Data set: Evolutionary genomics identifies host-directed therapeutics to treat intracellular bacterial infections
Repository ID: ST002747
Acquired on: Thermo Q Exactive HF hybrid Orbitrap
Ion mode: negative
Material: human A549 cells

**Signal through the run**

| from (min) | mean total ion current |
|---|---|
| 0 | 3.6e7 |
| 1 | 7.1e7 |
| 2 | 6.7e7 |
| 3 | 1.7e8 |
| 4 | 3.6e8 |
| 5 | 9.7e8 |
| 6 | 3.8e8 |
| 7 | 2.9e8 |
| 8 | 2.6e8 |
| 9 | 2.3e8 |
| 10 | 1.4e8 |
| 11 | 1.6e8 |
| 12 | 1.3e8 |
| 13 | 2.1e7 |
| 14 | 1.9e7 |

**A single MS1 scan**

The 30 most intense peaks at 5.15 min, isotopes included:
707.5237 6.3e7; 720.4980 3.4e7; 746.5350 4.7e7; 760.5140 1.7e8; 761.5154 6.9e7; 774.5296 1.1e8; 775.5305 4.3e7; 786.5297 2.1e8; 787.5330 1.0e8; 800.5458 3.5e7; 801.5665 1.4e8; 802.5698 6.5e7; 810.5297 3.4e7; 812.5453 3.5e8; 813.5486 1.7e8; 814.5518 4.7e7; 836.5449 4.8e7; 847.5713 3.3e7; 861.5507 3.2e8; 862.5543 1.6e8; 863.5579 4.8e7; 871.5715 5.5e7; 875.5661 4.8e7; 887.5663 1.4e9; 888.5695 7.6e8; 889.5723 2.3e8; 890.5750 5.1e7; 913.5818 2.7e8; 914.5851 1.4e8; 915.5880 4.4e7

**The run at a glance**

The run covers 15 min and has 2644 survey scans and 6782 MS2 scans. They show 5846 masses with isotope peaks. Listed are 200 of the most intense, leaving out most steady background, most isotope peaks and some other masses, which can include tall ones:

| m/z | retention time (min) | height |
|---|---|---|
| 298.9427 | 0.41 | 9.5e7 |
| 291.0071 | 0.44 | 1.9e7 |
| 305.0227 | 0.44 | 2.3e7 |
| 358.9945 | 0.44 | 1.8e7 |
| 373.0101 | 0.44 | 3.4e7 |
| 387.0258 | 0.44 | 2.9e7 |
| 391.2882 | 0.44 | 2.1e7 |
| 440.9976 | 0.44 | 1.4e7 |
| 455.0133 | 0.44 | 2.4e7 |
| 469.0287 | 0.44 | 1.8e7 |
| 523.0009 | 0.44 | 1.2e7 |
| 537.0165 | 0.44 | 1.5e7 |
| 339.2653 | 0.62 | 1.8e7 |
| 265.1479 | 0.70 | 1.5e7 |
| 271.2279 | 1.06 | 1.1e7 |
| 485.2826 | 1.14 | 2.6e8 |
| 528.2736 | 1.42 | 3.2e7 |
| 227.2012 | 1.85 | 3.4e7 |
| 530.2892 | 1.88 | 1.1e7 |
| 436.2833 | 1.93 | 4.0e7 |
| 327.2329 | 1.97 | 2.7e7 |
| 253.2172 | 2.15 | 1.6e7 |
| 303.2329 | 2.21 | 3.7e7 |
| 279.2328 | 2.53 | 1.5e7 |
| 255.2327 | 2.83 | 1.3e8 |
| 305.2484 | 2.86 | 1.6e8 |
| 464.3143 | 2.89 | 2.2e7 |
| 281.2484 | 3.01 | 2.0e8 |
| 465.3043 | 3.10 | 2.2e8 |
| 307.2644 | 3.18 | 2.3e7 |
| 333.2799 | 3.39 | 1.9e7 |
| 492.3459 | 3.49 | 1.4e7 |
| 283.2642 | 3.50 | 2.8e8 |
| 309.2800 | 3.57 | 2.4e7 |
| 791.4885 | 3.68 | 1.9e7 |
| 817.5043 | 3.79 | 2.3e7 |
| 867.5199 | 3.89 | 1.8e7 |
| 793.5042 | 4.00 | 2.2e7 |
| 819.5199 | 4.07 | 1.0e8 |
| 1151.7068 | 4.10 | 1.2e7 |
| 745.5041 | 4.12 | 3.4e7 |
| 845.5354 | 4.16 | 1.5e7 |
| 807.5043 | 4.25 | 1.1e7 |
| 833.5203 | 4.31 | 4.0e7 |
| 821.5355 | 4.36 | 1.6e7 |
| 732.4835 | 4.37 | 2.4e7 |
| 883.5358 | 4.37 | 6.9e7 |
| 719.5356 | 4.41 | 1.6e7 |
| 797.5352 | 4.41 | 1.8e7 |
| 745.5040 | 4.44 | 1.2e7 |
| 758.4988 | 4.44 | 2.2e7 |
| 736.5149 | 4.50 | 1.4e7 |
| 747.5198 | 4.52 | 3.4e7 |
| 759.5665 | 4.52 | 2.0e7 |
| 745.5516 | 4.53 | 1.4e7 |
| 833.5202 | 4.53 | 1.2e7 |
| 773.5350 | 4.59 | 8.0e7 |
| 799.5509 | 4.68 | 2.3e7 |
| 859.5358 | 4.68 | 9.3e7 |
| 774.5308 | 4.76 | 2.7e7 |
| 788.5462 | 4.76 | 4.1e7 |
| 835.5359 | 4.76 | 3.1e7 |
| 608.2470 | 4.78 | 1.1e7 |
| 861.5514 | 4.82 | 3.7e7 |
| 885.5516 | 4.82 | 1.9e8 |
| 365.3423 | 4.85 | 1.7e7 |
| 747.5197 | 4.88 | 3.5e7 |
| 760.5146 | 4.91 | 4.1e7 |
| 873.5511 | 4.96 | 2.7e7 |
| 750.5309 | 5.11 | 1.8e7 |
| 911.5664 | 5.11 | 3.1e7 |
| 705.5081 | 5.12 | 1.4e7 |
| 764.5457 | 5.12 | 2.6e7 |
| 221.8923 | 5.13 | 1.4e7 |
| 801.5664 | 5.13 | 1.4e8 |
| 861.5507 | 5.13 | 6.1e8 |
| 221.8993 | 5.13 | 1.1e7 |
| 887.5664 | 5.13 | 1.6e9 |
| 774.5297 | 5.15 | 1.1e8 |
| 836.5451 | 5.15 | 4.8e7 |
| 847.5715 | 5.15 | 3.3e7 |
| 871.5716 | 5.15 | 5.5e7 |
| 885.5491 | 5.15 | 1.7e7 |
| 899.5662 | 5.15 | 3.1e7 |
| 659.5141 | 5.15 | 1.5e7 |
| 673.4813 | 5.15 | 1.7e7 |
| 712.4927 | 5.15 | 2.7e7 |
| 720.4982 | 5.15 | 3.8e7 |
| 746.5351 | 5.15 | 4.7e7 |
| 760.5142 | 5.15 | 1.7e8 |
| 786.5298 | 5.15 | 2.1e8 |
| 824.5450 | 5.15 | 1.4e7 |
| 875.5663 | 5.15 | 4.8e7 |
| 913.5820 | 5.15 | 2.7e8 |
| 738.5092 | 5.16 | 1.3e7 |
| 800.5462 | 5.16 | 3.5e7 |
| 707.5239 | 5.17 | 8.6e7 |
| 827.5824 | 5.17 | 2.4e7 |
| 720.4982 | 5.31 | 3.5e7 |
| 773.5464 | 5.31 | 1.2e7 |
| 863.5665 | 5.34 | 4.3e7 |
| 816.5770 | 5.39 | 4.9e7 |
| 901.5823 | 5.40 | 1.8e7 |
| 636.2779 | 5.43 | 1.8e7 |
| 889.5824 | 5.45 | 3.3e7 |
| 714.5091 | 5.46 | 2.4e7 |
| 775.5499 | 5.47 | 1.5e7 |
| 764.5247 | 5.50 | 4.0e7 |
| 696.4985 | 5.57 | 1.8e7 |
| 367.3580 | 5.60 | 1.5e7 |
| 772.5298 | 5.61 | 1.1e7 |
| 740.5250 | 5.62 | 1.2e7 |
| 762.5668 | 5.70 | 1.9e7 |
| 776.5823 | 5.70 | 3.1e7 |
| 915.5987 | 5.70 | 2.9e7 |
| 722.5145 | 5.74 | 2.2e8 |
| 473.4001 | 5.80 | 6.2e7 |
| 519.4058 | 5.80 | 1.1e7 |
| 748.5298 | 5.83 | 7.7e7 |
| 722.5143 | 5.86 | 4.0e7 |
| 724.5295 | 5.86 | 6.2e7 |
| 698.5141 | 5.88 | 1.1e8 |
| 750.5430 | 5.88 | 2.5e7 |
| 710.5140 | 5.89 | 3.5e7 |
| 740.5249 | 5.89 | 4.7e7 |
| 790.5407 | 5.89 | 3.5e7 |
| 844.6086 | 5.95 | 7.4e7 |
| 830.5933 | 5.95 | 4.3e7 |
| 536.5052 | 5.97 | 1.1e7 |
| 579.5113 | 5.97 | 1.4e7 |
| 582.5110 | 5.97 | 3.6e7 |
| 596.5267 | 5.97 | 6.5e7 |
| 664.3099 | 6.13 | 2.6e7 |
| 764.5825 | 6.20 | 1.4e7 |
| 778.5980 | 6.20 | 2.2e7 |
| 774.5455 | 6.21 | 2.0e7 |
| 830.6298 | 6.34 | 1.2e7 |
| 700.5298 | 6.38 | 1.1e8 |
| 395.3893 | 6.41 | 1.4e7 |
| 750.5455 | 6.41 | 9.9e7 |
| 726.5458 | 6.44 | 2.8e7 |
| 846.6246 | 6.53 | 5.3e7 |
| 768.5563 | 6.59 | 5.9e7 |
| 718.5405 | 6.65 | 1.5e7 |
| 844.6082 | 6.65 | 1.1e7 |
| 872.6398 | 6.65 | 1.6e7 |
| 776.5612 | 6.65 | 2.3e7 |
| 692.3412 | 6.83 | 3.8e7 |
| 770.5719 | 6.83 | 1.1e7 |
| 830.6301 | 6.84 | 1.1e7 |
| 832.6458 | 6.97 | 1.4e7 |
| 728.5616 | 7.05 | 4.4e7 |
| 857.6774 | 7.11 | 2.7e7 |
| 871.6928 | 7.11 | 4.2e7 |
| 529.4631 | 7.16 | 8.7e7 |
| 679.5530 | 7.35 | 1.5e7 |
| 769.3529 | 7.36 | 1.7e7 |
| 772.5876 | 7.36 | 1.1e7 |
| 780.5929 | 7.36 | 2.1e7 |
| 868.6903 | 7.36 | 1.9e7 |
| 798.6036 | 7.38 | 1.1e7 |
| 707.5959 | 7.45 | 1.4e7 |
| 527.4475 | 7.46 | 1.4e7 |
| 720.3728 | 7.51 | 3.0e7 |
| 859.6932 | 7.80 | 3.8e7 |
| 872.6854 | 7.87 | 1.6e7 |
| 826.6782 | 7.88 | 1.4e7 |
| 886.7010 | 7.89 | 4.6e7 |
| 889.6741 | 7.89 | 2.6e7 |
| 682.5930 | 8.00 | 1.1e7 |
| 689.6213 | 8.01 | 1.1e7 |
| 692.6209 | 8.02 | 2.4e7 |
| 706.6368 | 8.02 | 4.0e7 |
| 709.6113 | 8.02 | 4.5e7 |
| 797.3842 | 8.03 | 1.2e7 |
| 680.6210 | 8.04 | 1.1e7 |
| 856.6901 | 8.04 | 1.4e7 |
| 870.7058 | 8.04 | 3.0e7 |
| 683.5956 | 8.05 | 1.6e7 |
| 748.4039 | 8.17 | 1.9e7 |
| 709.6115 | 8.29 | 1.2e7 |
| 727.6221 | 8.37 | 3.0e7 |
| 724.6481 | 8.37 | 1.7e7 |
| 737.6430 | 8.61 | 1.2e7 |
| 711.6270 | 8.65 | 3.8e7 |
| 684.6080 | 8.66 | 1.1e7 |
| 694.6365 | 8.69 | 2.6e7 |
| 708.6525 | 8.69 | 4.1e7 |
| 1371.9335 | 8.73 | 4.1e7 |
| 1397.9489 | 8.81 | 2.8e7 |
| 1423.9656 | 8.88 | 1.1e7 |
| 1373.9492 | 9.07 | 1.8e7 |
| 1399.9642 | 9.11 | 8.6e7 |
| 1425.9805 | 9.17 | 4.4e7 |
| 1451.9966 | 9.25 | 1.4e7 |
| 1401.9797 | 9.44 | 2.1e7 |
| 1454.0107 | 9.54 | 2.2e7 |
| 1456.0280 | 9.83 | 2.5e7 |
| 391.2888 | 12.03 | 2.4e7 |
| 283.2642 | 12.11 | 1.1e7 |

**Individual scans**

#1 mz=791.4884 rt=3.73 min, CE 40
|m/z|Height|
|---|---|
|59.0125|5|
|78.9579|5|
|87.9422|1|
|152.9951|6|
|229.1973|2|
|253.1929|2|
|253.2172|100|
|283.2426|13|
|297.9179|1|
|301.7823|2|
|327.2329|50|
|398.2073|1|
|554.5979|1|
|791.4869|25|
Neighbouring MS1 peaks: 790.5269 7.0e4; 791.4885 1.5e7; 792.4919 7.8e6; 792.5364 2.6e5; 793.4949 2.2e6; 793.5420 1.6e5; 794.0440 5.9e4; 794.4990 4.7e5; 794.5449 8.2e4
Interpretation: Lipid: PG 16:1_22:6 (C44H73O10P, [M-H]-).
Peak assignments: m/z 152.9951 C3H6O5P-; m/z 253.2172 C16H29O2-; m/z 283.2426 C21H31-; m/z 327.2329 C22H31O2-; m/z 791.4869 C44H72O10P- (precursor)

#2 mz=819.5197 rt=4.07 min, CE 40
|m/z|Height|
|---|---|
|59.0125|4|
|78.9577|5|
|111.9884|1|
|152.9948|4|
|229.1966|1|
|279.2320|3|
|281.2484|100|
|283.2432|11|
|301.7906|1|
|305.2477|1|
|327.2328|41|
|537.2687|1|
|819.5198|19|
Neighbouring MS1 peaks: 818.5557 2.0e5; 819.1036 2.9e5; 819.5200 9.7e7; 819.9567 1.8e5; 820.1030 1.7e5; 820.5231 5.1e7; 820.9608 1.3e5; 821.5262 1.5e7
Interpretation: Fragments are those of a phosphatidylglycerol (or its isomer BMP). Mass fits PG 18:1_22:6, C46H77O10P, as [M-H]-.
Peak assignments: m/z 152.9948 C3H6O5P-; m/z 281.2484 C18H33O2-; m/z 283.2432 C21H31-; m/z 327.2328 C22H31O2-; m/z 819.5198 C46H76O10P- (precursor)

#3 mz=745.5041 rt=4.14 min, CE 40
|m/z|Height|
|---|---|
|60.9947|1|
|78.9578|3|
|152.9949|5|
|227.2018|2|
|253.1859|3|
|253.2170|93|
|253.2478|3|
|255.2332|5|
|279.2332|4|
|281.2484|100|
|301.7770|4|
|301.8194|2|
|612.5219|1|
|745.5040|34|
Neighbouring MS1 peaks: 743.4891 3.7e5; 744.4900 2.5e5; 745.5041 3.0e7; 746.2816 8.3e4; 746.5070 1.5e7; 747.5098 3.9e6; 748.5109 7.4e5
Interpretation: Lipid: PG 16:1_18:1 (C40H75O10P, [M-H]-).
Peak assignments: m/z 152.9949 C3H6O5P-; m/z 253.2170 C16H29O2-; m/z 255.2332 C16H31O2-; m/z 279.2332 C18H31O2-; m/z 281.2484 C18H33O2-; m/z 745.5040 C40H74O10P- (precursor)

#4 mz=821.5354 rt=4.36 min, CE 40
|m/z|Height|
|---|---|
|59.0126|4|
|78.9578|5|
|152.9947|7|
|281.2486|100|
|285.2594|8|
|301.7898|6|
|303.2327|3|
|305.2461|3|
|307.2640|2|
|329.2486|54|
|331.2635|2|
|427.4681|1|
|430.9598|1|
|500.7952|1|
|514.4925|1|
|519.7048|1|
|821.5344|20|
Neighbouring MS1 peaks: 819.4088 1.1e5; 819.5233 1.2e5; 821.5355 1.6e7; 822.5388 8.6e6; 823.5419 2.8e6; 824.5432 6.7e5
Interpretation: Fragments are those of a phosphatidylglycerol (or its isomer BMP). Mass fits PG 18:1_22:5, C46H79O10P, as [M-H]-.
Peak assignments: m/z 152.9947 C3H6O5P-; m/z 281.2486 C18H33O2-; m/z 329.2486 C22H33O2-; m/z 821.5344 C46H78O10P- (precursor)

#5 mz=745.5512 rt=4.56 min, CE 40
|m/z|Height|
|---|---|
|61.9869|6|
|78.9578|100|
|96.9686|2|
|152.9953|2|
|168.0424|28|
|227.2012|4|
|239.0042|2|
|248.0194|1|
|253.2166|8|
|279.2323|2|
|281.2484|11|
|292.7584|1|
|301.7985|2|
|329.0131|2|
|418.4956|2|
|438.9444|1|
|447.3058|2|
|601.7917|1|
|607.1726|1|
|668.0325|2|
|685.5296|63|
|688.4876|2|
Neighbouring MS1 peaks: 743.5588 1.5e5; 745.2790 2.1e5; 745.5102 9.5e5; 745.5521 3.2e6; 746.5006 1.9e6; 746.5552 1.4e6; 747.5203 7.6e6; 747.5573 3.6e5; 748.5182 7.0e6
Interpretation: [M+HCOO]- of SM 34:2;O2, C39H77N2O6P (rule-based lipid annotation).
Peak assignments: m/z 168.0424 C4H11NO4P-; m/z 253.2166 C16H29O2-; m/z 281.2484 C18H33O2-; m/z 685.5296 C38H74N2O6P- (C2H4O2 lost)

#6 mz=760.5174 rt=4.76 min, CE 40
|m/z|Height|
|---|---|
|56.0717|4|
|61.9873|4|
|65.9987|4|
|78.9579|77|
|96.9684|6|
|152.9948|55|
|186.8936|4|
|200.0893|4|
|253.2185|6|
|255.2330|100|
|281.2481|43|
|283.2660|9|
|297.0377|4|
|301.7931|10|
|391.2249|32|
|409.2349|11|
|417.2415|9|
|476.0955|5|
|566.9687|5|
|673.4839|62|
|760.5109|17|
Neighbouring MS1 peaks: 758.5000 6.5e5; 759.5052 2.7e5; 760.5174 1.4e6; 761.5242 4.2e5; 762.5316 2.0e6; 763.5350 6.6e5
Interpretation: Lipid: PS 16:0_18:1 (C40H76NO10P, [M-H]-).
Peak assignments: m/z 152.9948 C3H6O5P-; m/z 255.2330 C16H31O2-; m/z 281.2481 C18H33O2-; m/z 297.0377 C9H14O9P-; m/z 391.2249 C19H36O6P-; m/z 409.2349 C19H38O7P-; m/z 417.2415 C21H38O6P-; m/z 760.5109 C40H75NO10P- (precursor)

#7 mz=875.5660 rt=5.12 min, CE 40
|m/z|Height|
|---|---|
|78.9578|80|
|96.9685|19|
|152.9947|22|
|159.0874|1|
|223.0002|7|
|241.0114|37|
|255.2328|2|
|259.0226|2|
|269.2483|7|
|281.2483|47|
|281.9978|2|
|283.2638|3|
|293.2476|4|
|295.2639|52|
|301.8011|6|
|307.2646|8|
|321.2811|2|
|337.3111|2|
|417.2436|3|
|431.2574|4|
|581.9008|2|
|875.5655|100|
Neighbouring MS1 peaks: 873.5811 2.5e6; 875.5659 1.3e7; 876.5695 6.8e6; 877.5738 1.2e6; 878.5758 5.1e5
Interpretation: Level 3: PI 18:1_19:1 | C46H85O13P | [M-H]-. Chain lengths come from the fragments; sn-positions and double-bond positions are open.
Peak assignments: m/z 96.9685 H2O4P-; m/z 152.9947 C3H6O5P-; m/z 223.0002 C6H8O7P-; m/z 241.0114 C6H10O8P-; m/z 269.2483 C17H33O2-; m/z 281.2483 C18H33O2-; m/z 293.2476 C19H33O2-; m/z 295.2639 C19H35O2-; m/z 307.2646 C20H35O2-; m/z 875.5655 C46H84O13P- (precursor)

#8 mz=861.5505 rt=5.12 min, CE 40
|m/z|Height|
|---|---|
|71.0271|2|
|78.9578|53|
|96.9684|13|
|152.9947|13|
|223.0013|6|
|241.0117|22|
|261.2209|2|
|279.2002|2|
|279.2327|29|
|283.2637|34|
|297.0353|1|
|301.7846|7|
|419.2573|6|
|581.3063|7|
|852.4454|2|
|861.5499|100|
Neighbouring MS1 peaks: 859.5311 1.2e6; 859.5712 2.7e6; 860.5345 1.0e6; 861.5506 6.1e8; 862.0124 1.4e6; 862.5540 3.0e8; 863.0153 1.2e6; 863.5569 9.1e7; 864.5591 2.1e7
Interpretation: PI 18:0_18:2, C45H83O13P, [M-H]-; phosphatidylinositol by its class-specific fragments.
Peak assignments: m/z 152.9947 C3H6O5P-; m/z 223.0013 C6H8O7P-; m/z 241.0117 C6H10O8P-; m/z 279.2327 C18H31O2-; m/z 283.2637 C18H35O2-; m/z 861.5499 C45H82O13P- (precursor)

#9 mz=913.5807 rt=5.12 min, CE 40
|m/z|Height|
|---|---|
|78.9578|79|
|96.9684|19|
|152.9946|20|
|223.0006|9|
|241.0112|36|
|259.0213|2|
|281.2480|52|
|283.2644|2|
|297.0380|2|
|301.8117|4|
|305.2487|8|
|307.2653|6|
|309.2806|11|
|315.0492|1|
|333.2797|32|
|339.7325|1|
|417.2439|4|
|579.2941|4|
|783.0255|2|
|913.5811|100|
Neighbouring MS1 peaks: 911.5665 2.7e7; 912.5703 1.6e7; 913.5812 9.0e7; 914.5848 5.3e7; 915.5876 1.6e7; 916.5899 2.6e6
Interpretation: [M-H]- of PI 18:1_22:3, C49H87O13P (rule-based lipid annotation).
Peak assignments: m/z 223.0006 C6H8O7P-; m/z 241.0112 C6H10O8P-; m/z 281.2480 C18H33O2-; m/z 305.2487 C20H33O2-; m/z 333.2797 C22H37O2-; m/z 417.2439 C28H33O3-; m/z 579.2941 C27H48O11P-; m/z 913.5811 C49H86O13P- (precursor)

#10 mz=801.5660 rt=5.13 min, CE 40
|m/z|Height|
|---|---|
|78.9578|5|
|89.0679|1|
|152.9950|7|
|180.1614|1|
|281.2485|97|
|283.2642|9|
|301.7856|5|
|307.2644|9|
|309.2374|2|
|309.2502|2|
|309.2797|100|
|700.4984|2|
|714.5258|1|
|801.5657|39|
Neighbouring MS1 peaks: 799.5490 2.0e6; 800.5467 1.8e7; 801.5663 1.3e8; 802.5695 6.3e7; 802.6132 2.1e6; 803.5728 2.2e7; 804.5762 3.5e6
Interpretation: Level 3: PG 18:1_20:1 | C44H83O10P | [M-H]-.
Peak assignments: m/z 152.9950 C3H6O5P-; m/z 281.2485 C18H33O2-; m/z 283.2642 C18H35O2-; m/z 307.2644 C20H35O2-; m/z 309.2797 C20H37O2-; m/z 801.5657 C44H82O10P- (precursor)

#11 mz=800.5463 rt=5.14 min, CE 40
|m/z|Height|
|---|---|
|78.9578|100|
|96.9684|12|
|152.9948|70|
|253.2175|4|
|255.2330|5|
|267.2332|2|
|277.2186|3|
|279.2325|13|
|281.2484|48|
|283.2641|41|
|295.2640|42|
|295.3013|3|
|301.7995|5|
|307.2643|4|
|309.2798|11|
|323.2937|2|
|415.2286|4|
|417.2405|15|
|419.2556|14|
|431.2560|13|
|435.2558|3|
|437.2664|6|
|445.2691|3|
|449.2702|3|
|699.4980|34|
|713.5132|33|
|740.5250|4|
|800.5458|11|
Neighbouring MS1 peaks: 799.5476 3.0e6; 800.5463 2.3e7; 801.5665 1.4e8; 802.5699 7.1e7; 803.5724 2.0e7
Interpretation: The fragments point to phosphatidylserine: PS 18:1_19:1, C43H80NO10P, [M-H]-.
Peak assignments: m/z 152.9948 C3H6O5P-; m/z 255.2330 C16H31O2-; m/z 279.2325 C18H31O2-; m/z 281.2484 C18H33O2-; m/z 283.2641 C18H35O2-; m/z 295.2640 C19H35O2-; m/z 307.2643 C20H35O2-; m/z 309.2798 C20H37O2-; m/z 415.2286 C28H31O3-; m/z 417.2405 C21H38O6P-; m/z 419.2556 C21H40O6P-; m/z 431.2560 C22H40O6P-; m/z 437.2664 C21H42O7P-; m/z 713.5132 C40H74O8P- (C3H5NO2 lost); m/z 800.5458 C43H79NO10P- (precursor)

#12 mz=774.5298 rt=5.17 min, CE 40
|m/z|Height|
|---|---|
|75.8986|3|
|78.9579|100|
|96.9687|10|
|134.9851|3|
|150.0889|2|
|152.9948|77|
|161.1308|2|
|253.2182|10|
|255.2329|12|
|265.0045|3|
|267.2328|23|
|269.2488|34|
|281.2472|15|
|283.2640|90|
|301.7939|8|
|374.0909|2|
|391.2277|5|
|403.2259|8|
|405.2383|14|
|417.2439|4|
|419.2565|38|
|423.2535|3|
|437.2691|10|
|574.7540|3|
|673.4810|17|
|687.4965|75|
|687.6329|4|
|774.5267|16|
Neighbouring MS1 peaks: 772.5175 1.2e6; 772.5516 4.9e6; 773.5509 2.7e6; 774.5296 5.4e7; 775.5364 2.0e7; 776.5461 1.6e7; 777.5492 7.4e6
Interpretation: Fragments are those of a phosphatidylserine. Mass fits PS 35:1, C41H78NO10P, as [M-H]-.
Peak assignments: m/z 96.9687 H2O4P-; m/z 152.9948 C3H6O5P-; m/z 255.2329 C16H31O2-; m/z 267.2328 C17H31O2-; m/z 269.2488 C17H33O2-; m/z 283.2640 C18H35O2-; m/z 391.2277 C26H31O3-; m/z 403.2259 C20H36O6P-; m/z 419.2565 C21H40O6P-; m/z 673.4810 C37H70O8P-; m/z 687.4965 C38H72O8P- (C3H5NO2 lost); m/z 774.5267 C41H77NO10P- (precursor)

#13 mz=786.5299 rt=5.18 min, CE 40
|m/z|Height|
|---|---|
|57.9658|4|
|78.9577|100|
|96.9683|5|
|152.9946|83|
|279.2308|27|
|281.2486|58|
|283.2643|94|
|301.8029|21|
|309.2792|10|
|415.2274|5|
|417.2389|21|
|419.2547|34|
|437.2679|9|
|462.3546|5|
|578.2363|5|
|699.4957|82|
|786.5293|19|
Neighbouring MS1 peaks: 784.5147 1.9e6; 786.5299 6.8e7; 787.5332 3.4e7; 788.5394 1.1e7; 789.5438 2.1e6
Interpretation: Lipid: PS 18:1_18:1 (C42H78NO10P, [M-H]-).
Peak assignments: m/z 152.9946 C3H6O5P-; m/z 281.2486 C18H33O2-; m/z 283.2643 C18H35O2-; m/z 309.2792 C20H37O2-; m/z 415.2274 C28H31O3-; m/z 437.2679 C21H42O7P-; m/z 699.4957 C39H72O8P- (C3H5NO2 lost); m/z 786.5293 C42H77NO10P- (precursor)

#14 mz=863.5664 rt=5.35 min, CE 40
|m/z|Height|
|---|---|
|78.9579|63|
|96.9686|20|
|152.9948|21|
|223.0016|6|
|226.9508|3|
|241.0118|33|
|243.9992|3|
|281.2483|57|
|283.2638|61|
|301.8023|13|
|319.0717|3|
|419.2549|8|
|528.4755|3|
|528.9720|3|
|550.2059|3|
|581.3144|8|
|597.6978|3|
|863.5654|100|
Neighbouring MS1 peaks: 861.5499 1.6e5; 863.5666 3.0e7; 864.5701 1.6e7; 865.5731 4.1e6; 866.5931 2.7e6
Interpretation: The fragments point to phosphatidylinositol: PI 18:0_18:1, C45H85O13P, [M-H]-.
Peak assignments: m/z 96.9686 H2O4P-; m/z 152.9948 C3H6O5P-; m/z 223.0016 C6H8O7P-; m/z 241.0118 C6H10O8P-; m/z 281.2483 C18H33O2-; m/z 283.2638 C18H35O2-; m/z 419.2549 C21H40O6P-; m/z 863.5654 C45H84O13P- (precursor)

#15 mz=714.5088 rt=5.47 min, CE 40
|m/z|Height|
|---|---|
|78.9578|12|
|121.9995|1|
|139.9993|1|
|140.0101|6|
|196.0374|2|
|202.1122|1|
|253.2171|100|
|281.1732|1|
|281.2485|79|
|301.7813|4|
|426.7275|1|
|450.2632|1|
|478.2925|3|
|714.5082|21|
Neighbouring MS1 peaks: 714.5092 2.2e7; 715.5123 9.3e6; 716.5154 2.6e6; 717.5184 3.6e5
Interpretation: phosphatidylethanolamine; PE 16:1_18:1; C39H74NO8P; [M-H]-.
Peak assignments: m/z 253.2171 C16H29O2-; m/z 281.2485 C18H33O2-; m/z 714.5082 C39H73NO8P- (precursor)

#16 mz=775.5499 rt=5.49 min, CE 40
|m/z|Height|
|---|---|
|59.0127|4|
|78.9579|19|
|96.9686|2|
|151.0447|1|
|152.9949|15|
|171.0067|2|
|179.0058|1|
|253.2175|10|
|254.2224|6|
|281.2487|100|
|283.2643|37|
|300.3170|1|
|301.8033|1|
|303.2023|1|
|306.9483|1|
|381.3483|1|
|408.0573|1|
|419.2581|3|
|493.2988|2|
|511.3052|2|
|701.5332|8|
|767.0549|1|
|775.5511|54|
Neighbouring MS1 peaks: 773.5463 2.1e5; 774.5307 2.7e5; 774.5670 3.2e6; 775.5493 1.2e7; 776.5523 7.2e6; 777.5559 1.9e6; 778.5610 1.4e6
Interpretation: The fragments point to phosphatidylglycerol (or its isomer BMP): PG 18:0_18:1, C42H81O10P, [M-H]-. Chain lengths come from the fragments; sn-positions and double-bond positions are open.
Peak assignments: m/z 152.9949 C3H6O5P-; m/z 253.2175 C16H29O2-; m/z 281.2487 C18H33O2-; m/z 283.2643 C18H35O2-; m/z 775.5511 C42H80O10P- (precursor)

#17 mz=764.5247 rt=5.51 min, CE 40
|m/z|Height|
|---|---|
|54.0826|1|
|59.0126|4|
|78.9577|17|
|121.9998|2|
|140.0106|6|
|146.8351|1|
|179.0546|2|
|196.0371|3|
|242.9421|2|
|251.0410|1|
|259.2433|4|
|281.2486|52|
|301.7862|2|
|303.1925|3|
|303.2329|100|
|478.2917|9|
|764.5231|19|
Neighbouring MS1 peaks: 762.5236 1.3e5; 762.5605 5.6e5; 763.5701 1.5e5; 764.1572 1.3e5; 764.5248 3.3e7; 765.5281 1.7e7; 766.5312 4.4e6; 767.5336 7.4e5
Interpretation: PE 18:1_20:4, C43H76NO8P, [M-H]-; phosphatidylethanolamine by its class-specific fragments.
Peak assignments: m/z 140.0106 C2H7NO4P-; m/z 259.2433 C19H31-; m/z 281.2486 C18H33O2-; m/z 303.2329 C20H31O2-; m/z 478.2917 C23H45NO7P-; m/z 764.5231 C43H75NO8P- (precursor)

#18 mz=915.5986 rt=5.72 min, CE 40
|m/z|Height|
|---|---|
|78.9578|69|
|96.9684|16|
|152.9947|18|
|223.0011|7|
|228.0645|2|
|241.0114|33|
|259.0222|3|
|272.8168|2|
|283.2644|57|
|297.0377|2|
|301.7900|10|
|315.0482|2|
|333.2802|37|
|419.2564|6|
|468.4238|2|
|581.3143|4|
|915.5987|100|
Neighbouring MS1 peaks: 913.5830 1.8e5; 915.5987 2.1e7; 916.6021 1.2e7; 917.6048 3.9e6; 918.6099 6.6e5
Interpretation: Lipid: PI 18:0_22:3 (C49H89O13P, [M-H]-).
Peak assignments: m/z 152.9947 C3H6O5P-; m/z 223.0011 C6H8O7P-; m/z 241.0114 C6H10O8P-; m/z 259.0222 C6H12O9P-; m/z 283.2644 C18H35O2-; m/z 333.2802 C22H37O2-; m/z 419.2564 C21H40O6P-; m/z 915.5987 C49H88O13P- (precursor)

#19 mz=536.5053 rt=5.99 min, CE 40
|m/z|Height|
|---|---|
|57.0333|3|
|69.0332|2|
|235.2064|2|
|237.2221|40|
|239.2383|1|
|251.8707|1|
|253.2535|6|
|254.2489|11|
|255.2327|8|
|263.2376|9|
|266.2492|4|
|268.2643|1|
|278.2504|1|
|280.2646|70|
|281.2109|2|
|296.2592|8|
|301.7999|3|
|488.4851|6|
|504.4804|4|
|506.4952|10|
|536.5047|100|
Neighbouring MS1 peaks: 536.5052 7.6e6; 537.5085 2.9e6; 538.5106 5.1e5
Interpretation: Cer 34:1;O2, C34H67NO3, [M-H]- (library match). (ceramide).
Peak assignments: m/z 237.2221 C16H29O-; m/z 254.2489 C16H32NO-; m/z 255.2327 C16H31O2-; m/z 263.2376 C18H31O-; m/z 280.2646 C18H34NO-; m/z 296.2592 C18H34NO2-; m/z 506.4952 C33H64NO2- (CH2O lost); m/z 536.5047 C34H66NO3- (precursor)

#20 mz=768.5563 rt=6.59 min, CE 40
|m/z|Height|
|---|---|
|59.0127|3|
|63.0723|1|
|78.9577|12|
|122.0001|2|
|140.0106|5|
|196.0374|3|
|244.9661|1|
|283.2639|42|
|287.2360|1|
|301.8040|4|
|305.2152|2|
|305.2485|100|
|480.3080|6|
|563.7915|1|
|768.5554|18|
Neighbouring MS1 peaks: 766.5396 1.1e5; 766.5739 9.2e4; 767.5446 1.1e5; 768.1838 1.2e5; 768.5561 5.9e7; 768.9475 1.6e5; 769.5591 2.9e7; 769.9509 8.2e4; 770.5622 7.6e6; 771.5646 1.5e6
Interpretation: [M-H]- of PE 18:0_20:3, C43H80NO8P (rule-based lipid annotation).
Peak assignments: m/z 283.2639 C18H35O2-; m/z 305.2485 C20H33O2-; m/z 480.3080 C23H47NO7P-; m/z 768.5554 C43H79NO8P- (precursor)

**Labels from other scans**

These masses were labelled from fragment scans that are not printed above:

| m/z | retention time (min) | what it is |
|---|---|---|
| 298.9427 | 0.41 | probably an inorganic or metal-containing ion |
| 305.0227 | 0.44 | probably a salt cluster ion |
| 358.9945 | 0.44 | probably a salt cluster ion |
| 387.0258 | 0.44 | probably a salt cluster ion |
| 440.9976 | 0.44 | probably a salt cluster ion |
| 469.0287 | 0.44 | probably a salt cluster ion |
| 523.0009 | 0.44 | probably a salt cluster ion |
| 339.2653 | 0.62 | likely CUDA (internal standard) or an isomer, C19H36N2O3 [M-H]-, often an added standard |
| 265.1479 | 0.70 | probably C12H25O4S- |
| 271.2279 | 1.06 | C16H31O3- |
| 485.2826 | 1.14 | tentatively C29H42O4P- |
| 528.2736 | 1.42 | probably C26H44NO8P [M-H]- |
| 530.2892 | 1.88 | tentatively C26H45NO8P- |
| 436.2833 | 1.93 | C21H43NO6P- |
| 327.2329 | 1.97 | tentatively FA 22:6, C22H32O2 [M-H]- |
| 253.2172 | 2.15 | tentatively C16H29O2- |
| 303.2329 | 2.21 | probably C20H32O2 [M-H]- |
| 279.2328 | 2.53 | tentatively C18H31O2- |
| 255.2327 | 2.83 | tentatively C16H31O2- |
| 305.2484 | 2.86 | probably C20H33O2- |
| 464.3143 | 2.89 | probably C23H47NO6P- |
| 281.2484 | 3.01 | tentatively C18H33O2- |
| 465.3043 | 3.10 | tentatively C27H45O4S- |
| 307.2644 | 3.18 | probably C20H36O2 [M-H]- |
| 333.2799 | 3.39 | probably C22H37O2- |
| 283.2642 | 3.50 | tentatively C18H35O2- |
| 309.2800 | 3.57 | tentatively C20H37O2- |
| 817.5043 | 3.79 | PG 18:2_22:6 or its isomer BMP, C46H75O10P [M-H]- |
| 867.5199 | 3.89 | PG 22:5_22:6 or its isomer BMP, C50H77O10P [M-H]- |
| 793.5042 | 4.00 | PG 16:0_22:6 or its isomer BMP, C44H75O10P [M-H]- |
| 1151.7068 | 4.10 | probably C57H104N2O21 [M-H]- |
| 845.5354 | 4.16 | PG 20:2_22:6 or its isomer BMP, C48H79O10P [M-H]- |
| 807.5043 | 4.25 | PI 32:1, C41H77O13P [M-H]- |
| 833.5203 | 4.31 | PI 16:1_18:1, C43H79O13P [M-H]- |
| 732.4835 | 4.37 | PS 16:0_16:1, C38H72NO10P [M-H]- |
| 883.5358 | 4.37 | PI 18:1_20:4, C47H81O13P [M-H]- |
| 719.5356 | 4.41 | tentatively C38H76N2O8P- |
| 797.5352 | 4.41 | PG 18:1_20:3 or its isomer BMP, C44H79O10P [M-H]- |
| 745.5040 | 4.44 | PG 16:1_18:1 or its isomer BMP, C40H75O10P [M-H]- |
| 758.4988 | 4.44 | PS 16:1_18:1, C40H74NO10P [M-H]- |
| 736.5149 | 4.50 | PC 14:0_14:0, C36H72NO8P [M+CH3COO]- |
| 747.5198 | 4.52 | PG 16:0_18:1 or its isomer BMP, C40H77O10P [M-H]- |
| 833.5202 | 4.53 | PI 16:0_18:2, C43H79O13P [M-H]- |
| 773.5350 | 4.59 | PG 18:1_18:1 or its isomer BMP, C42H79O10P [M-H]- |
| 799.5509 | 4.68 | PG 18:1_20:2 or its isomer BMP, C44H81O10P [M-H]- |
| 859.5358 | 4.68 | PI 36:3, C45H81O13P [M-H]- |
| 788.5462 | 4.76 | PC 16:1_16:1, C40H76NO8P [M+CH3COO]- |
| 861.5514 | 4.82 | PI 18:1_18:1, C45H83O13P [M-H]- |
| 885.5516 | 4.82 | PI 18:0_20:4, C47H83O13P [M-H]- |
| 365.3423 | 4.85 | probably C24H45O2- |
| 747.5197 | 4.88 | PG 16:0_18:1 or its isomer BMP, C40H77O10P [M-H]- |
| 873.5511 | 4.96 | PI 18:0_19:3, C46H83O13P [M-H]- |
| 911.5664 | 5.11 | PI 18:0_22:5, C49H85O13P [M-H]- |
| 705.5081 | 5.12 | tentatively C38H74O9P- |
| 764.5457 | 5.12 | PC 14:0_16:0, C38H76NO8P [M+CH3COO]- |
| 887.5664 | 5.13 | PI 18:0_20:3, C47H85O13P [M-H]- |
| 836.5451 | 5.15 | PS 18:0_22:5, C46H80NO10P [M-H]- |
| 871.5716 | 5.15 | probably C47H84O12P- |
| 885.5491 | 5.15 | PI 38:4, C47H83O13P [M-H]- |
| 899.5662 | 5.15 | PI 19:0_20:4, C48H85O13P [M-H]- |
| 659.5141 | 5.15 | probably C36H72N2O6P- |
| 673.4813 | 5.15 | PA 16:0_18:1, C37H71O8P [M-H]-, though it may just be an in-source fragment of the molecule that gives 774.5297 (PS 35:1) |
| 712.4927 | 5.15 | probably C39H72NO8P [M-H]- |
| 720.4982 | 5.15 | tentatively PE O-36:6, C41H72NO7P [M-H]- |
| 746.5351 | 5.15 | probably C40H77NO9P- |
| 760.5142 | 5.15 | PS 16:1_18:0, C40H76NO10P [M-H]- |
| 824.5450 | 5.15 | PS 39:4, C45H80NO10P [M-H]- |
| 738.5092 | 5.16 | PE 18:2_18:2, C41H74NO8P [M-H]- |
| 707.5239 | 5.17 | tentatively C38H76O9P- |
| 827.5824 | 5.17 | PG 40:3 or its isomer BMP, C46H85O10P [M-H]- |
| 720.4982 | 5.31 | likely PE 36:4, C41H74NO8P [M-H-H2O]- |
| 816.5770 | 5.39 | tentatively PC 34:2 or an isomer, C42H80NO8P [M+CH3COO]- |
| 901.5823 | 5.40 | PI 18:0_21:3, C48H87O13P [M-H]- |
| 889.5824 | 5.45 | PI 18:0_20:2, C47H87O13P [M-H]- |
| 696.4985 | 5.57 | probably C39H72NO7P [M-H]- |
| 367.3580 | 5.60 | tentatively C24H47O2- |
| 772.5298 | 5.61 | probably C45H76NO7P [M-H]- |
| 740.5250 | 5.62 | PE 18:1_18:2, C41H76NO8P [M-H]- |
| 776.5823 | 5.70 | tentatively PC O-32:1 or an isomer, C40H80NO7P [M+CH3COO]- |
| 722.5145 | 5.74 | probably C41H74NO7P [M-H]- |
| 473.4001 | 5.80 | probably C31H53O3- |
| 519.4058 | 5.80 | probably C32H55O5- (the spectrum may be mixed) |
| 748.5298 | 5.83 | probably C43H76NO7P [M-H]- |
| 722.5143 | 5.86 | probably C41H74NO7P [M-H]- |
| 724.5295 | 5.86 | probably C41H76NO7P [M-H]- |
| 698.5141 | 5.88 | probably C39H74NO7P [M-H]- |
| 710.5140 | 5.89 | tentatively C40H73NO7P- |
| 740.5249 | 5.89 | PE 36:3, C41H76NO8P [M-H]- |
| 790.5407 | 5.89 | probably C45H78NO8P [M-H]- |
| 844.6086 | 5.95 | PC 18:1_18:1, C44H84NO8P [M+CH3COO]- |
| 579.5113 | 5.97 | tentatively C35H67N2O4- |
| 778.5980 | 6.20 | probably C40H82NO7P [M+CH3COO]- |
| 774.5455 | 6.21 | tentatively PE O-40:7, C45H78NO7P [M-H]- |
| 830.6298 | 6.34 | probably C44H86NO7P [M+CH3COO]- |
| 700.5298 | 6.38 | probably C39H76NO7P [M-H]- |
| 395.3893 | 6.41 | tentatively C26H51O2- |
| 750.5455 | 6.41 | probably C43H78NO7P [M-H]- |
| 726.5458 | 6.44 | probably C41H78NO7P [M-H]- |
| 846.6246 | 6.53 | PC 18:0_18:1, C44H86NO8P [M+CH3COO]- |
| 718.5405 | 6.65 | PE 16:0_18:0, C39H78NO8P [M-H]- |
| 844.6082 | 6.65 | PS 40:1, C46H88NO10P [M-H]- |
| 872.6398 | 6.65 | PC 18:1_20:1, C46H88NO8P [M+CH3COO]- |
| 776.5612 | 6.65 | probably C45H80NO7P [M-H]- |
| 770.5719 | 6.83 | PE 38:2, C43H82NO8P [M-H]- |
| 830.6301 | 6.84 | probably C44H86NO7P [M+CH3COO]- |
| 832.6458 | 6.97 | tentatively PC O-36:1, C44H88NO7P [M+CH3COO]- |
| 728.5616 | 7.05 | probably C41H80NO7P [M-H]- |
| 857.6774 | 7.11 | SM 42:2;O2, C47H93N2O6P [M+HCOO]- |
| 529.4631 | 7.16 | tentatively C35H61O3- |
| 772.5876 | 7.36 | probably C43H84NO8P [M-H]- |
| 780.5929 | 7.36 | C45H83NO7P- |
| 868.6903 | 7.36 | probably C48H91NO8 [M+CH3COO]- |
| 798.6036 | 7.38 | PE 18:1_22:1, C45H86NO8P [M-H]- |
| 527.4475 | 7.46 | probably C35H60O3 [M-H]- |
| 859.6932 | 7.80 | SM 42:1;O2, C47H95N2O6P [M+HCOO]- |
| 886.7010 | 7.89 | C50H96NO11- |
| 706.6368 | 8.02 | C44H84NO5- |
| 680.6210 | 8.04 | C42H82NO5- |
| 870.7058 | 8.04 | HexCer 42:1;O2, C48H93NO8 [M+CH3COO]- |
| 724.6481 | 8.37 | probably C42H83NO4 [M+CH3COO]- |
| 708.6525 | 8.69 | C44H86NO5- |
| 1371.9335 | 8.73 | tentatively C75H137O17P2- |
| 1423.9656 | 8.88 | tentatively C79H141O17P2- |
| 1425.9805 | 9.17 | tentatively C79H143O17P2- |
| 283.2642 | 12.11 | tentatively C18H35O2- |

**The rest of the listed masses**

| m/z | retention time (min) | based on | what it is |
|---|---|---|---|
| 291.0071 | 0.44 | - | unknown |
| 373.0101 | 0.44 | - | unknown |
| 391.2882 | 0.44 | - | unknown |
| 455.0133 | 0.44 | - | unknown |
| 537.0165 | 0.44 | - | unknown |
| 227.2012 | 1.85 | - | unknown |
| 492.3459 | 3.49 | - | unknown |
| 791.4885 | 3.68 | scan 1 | PG 16:1_22:6 or its isomer BMP, C44H73O10P [M-H]- |
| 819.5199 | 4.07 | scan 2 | PG 18:1_22:6 or its isomer BMP, C46H77O10P [M-H]- |
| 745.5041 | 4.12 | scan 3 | PG 16:1_18:1 or its isomer BMP, C40H75O10P [M-H]- |
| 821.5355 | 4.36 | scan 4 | PG 18:1_22:5 or its isomer BMP, C46H79O10P [M-H]- |
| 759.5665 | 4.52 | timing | probably [M+CH3COO]- of the molecule that gives 745.5516 (SM 34:2;O2) |
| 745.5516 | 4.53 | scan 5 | SM 34:2;O2, C39H77N2O6P [M+HCOO]- |
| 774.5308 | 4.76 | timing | probably [M+HCOO]- of the molecule that gives 788.5462 (PC 16:1_16:1) |
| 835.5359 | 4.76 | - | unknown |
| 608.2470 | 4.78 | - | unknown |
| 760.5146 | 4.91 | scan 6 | PS 16:0_18:1, C40H76NO10P [M-H]- |
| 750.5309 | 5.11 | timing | probably [M+HCOO]- of the molecule that gives 764.5457 (PC 14:0_16:0) |
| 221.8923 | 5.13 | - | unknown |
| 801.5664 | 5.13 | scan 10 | PG 18:1_20:1 or its isomer BMP, C44H83O10P [M-H]- |
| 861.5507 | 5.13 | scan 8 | PI 18:0_18:2, C45H83O13P [M-H]- |
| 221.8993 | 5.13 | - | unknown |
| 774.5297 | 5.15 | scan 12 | PS 35:1, C41H78NO10P [M-H]- |
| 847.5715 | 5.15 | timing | probably [M+HCOO]- of the molecule that gives 801.5664 (PG 18:1_20:1 or its isomer BMP) |
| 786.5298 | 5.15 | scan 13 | PS 18:1_18:1, C42H78NO10P [M-H]- |
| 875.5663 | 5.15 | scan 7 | PI 18:1_19:1, C46H85O13P [M-H]- |
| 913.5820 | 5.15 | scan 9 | PI 18:1_22:3, C49H87O13P [M-H]- |
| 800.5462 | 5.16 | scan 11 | PS 18:1_19:1, C43H80NO10P [M-H]- |
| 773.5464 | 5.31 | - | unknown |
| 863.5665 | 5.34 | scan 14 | PI 18:0_18:1, C45H85O13P [M-H]- |
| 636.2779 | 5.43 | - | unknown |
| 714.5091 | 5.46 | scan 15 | PE 16:1_18:1, C39H74NO8P [M-H]- |
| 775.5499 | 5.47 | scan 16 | PG 18:0_18:1 or its isomer BMP, C42H81O10P [M-H]- |
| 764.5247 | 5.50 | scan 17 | PE 18:1_20:4, C43H76NO8P [M-H]- |
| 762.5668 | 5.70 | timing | probably [M+HCOO]- of the molecule that gives 776.5823 (tentatively PC O-32:1 or an isomer) |
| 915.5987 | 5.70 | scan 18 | PI 18:0_22:3, C49H89O13P [M-H]- |
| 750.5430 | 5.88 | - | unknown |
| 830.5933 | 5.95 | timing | probably [M+HCOO]- of the molecule that gives 844.6086 (PC 18:1_18:1) |
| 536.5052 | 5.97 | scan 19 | putatively Cer 34:1;O2, C34H67NO3 [M-H]- |
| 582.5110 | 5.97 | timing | probably [M+HCOO]- of the molecule that gives 536.5052 (putatively Cer 34:1;O2) |
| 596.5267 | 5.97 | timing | probably [M+CH3COO]- of the molecule that gives 536.5052 (putatively Cer 34:1;O2) |
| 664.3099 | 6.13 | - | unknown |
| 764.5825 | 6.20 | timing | probably [M+HCOO]- of the molecule that gives 778.5980 (C40H82NO7P) |
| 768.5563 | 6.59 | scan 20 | PE 18:0_20:3, C43H80NO8P [M-H]- |
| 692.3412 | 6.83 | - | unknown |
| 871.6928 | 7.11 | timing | probably [M+CH3COO]- of the molecule that gives 857.6774 (SM 42:2;O2) |
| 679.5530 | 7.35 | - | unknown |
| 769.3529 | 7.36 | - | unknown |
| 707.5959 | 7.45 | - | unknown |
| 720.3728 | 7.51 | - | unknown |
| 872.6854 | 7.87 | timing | probably [M+HCOO]- of the molecule that gives 886.7010 (C48H93NO9) |
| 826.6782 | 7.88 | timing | probably [M-H]- of the molecule that gives 886.7010 (C48H93NO9) |
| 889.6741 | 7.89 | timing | probably [M+NO3]- of the molecule that gives 886.7010 (C48H93NO9) |
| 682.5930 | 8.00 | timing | probably [M+Cl]- of the molecule that gives 706.6368 (C42H81NO3) |
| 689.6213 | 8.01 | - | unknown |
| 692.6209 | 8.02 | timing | probably [M+HCOO]- of the molecule that gives 706.6368 (C42H81NO3) |
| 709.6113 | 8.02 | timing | probably [M+NO3]- of the molecule that gives 706.6368 (C42H81NO3) |
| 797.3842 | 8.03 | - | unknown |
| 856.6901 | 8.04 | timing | probably [M+HCOO]- of the molecule that gives 870.7058 (HexCer 42:1;O2) |
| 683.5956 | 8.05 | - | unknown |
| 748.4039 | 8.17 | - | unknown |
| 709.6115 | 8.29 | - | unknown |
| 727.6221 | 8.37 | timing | probably [M+NO3]- of the molecule that gives 724.6481 (C42H83NO4) |
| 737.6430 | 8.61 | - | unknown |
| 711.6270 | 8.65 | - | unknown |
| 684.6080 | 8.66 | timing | probably [M+Cl]- of the molecule that gives 708.6525 (C42H83NO3) |
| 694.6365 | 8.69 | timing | probably [M+HCOO]- of the molecule that gives 708.6525 (C42H83NO3) |
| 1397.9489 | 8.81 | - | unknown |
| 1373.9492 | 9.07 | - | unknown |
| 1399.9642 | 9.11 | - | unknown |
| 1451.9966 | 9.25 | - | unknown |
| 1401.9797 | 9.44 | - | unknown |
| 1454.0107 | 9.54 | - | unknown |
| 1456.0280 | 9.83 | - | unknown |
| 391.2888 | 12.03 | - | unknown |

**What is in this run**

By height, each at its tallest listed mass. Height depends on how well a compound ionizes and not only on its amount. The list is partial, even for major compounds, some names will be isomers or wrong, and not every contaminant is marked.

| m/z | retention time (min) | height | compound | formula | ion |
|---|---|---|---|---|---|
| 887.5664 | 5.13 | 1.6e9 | PI 18:0_20:3 | C47H85O13P | [M-H]- |
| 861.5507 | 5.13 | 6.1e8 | PI 18:0_18:2 | C45H83O13P | [M-H]- |
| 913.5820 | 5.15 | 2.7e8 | PI 18:1_22:3 | C49H87O13P | [M-H]- |
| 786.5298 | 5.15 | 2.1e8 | PS 18:1_18:1 | C42H78NO10P | [M-H]- |
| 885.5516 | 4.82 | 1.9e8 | PI 18:0_20:4 | C47H83O13P | [M-H]- |
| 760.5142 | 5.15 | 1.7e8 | PS 16:1_18:0 | C40H76NO10P | [M-H]- |
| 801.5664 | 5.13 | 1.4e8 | PG 18:1_20:1 or its isomer BMP | C44H83O10P | [M-H]- |
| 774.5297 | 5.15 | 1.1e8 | PS 35:1 | C41H78NO10P | [M-H]- |
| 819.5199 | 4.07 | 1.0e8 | PG 18:1_22:6 or its isomer BMP | C46H77O10P | [M-H]- |
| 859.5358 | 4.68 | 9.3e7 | PI 36:3 | C45H81O13P | [M-H]- |
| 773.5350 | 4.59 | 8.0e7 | PG 18:1_18:1 or its isomer BMP | C42H79O10P | [M-H]- |
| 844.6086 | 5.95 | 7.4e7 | PC 18:1_18:1 | C44H84NO8P | [M+CH3COO]- |
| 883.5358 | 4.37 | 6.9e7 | PI 18:1_20:4 | C47H81O13P | [M-H]- |
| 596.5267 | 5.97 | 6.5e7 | putatively Cer 34:1;O2 | C34H67NO3 | probably [M+CH3COO]- |
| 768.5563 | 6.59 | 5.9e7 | PE 18:0_20:3 | C43H80NO8P | [M-H]- |
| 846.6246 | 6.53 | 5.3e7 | PC 18:0_18:1 | C44H86NO8P | [M+CH3COO]- |
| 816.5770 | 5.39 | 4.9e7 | tentatively PC 34:2 or an isomer | C42H80NO8P | [M+CH3COO]- |
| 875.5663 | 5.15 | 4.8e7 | PI 18:1_19:1 | C46H85O13P | [M-H]- |
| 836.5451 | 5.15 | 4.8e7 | PS 18:0_22:5 | C46H80NO10P | [M-H]- |
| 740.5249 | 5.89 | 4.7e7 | PE 36:3 | C41H76NO8P | [M-H]- |
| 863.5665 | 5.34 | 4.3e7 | PI 18:0_18:1 | C45H85O13P | [M-H]- |
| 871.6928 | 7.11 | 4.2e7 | SM 42:2;O2 | C47H93N2O6P | probably [M+CH3COO]- |
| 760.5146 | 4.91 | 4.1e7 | PS 16:0_18:1 | C40H76NO10P | [M-H]- |
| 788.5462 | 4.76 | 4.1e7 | PC 16:1_16:1 | C40H76NO8P | [M+CH3COO]- |
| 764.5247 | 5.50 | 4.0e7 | PE 18:1_20:4 | C43H76NO8P | [M-H]- |
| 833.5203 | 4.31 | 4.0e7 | PI 16:1_18:1 | C43H79O13P | [M-H]- |
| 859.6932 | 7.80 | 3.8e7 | SM 42:1;O2 | C47H95N2O6P | [M+HCOO]- |
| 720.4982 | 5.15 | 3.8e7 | tentatively PE O-36:6 | C41H72NO7P | [M-H]- |
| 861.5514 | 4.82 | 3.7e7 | PI 18:1_18:1 | C45H83O13P | [M-H]- |
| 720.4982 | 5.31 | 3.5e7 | likely PE 36:4 | C41H74NO8P | [M-H-H2O]- |
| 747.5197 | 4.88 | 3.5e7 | PG 16:0_18:1 or its isomer BMP | C40H77O10P | [M-H]- |
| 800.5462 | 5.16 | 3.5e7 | PS 18:1_19:1 | C43H80NO10P | [M-H]- |
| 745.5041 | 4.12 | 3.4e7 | PG 16:1_18:1 or its isomer BMP | C40H75O10P | [M-H]- |
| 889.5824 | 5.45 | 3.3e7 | PI 18:0_20:2 | C47H87O13P | [M-H]- |
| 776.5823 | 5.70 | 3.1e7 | tentatively PC O-32:1 or an isomer | C40H80NO7P | [M+CH3COO]- |
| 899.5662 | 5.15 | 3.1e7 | PI 19:0_20:4 | C48H85O13P | [M-H]- |
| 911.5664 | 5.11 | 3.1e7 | PI 18:0_22:5 | C49H85O13P | [M-H]- |
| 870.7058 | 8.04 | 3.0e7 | HexCer 42:1;O2 | C48H93NO8 | [M+CH3COO]- |
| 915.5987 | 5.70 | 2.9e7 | PI 18:0_22:3 | C49H89O13P | [M-H]- |
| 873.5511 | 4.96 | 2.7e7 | PI 18:0_19:3 | C46H83O13P | [M-H]- |
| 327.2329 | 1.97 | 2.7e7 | tentatively FA 22:6 | C22H32O2 | [M-H]- |
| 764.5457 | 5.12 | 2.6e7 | PC 14:0_16:0 | C38H76NO8P | [M+CH3COO]- |
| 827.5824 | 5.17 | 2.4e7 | PG 40:3 or its isomer BMP | C46H85O10P | [M-H]- |
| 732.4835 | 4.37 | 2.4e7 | PS 16:0_16:1 | C38H72NO10P | [M-H]- |
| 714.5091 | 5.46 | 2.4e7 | PE 16:1_18:1 | C39H74NO8P | [M-H]- |
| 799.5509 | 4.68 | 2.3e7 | PG 18:1_20:2 or its isomer BMP | C44H81O10P | [M-H]- |
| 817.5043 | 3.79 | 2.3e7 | PG 18:2_22:6 or its isomer BMP | C46H75O10P | [M-H]- |
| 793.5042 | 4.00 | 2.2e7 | PG 16:0_22:6 or its isomer BMP | C44H75O10P | [M-H]- |
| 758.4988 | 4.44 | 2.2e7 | PS 16:1_18:1 | C40H74NO10P | [M-H]- |
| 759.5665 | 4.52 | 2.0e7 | SM 34:2;O2 | C39H77N2O6P | probably [M+CH3COO]- |
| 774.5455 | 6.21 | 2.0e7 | tentatively PE O-40:7 | C45H78NO7P | [M-H]- |
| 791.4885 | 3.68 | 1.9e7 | PG 16:1_22:6 or its isomer BMP | C44H73O10P | [M-H]- |
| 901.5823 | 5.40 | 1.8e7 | PI 18:0_21:3 | C48H87O13P | [M-H]- |
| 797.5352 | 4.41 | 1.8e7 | PG 18:1_20:3 or its isomer BMP | C44H79O10P | [M-H]- |
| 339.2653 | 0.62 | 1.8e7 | likely CUDA (internal standard) or an isomer, often an added standard | C19H36N2O3 | [M-H]- |
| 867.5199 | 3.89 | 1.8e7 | PG 22:5_22:6 or its isomer BMP | C50H77O10P | [M-H]- |
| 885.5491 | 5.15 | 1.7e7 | PI 38:4 | C47H83O13P | [M-H]- |
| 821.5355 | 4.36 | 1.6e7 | PG 18:1_22:5 or its isomer BMP | C46H79O10P | [M-H]- |
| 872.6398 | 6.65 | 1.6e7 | PC 18:1_20:1 | C46H88NO8P | [M+CH3COO]- |
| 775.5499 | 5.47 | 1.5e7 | PG 18:0_18:1 or its isomer BMP | C42H81O10P | [M-H]- |
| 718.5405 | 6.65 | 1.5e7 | PE 16:0_18:0 | C39H78NO8P | [M-H]- |
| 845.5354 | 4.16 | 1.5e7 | PG 20:2_22:6 or its isomer BMP | C48H79O10P | [M-H]- |
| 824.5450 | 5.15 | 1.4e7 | PS 39:4 | C45H80NO10P | [M-H]- |
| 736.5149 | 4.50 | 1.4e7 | PC 14:0_14:0 | C36H72NO8P | [M+CH3COO]- |
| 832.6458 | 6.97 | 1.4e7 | tentatively PC O-36:1 | C44H88NO7P | [M+CH3COO]- |
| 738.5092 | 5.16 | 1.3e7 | PE 18:2_18:2 | C41H74NO8P | [M-H]- |
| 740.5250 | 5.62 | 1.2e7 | PE 18:1_18:2 | C41H76NO8P | [M-H]- |
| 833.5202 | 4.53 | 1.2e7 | PI 16:0_18:2 | C43H79O13P | [M-H]- |
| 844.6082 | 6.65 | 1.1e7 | PS 40:1 | C46H88NO10P | [M-H]- |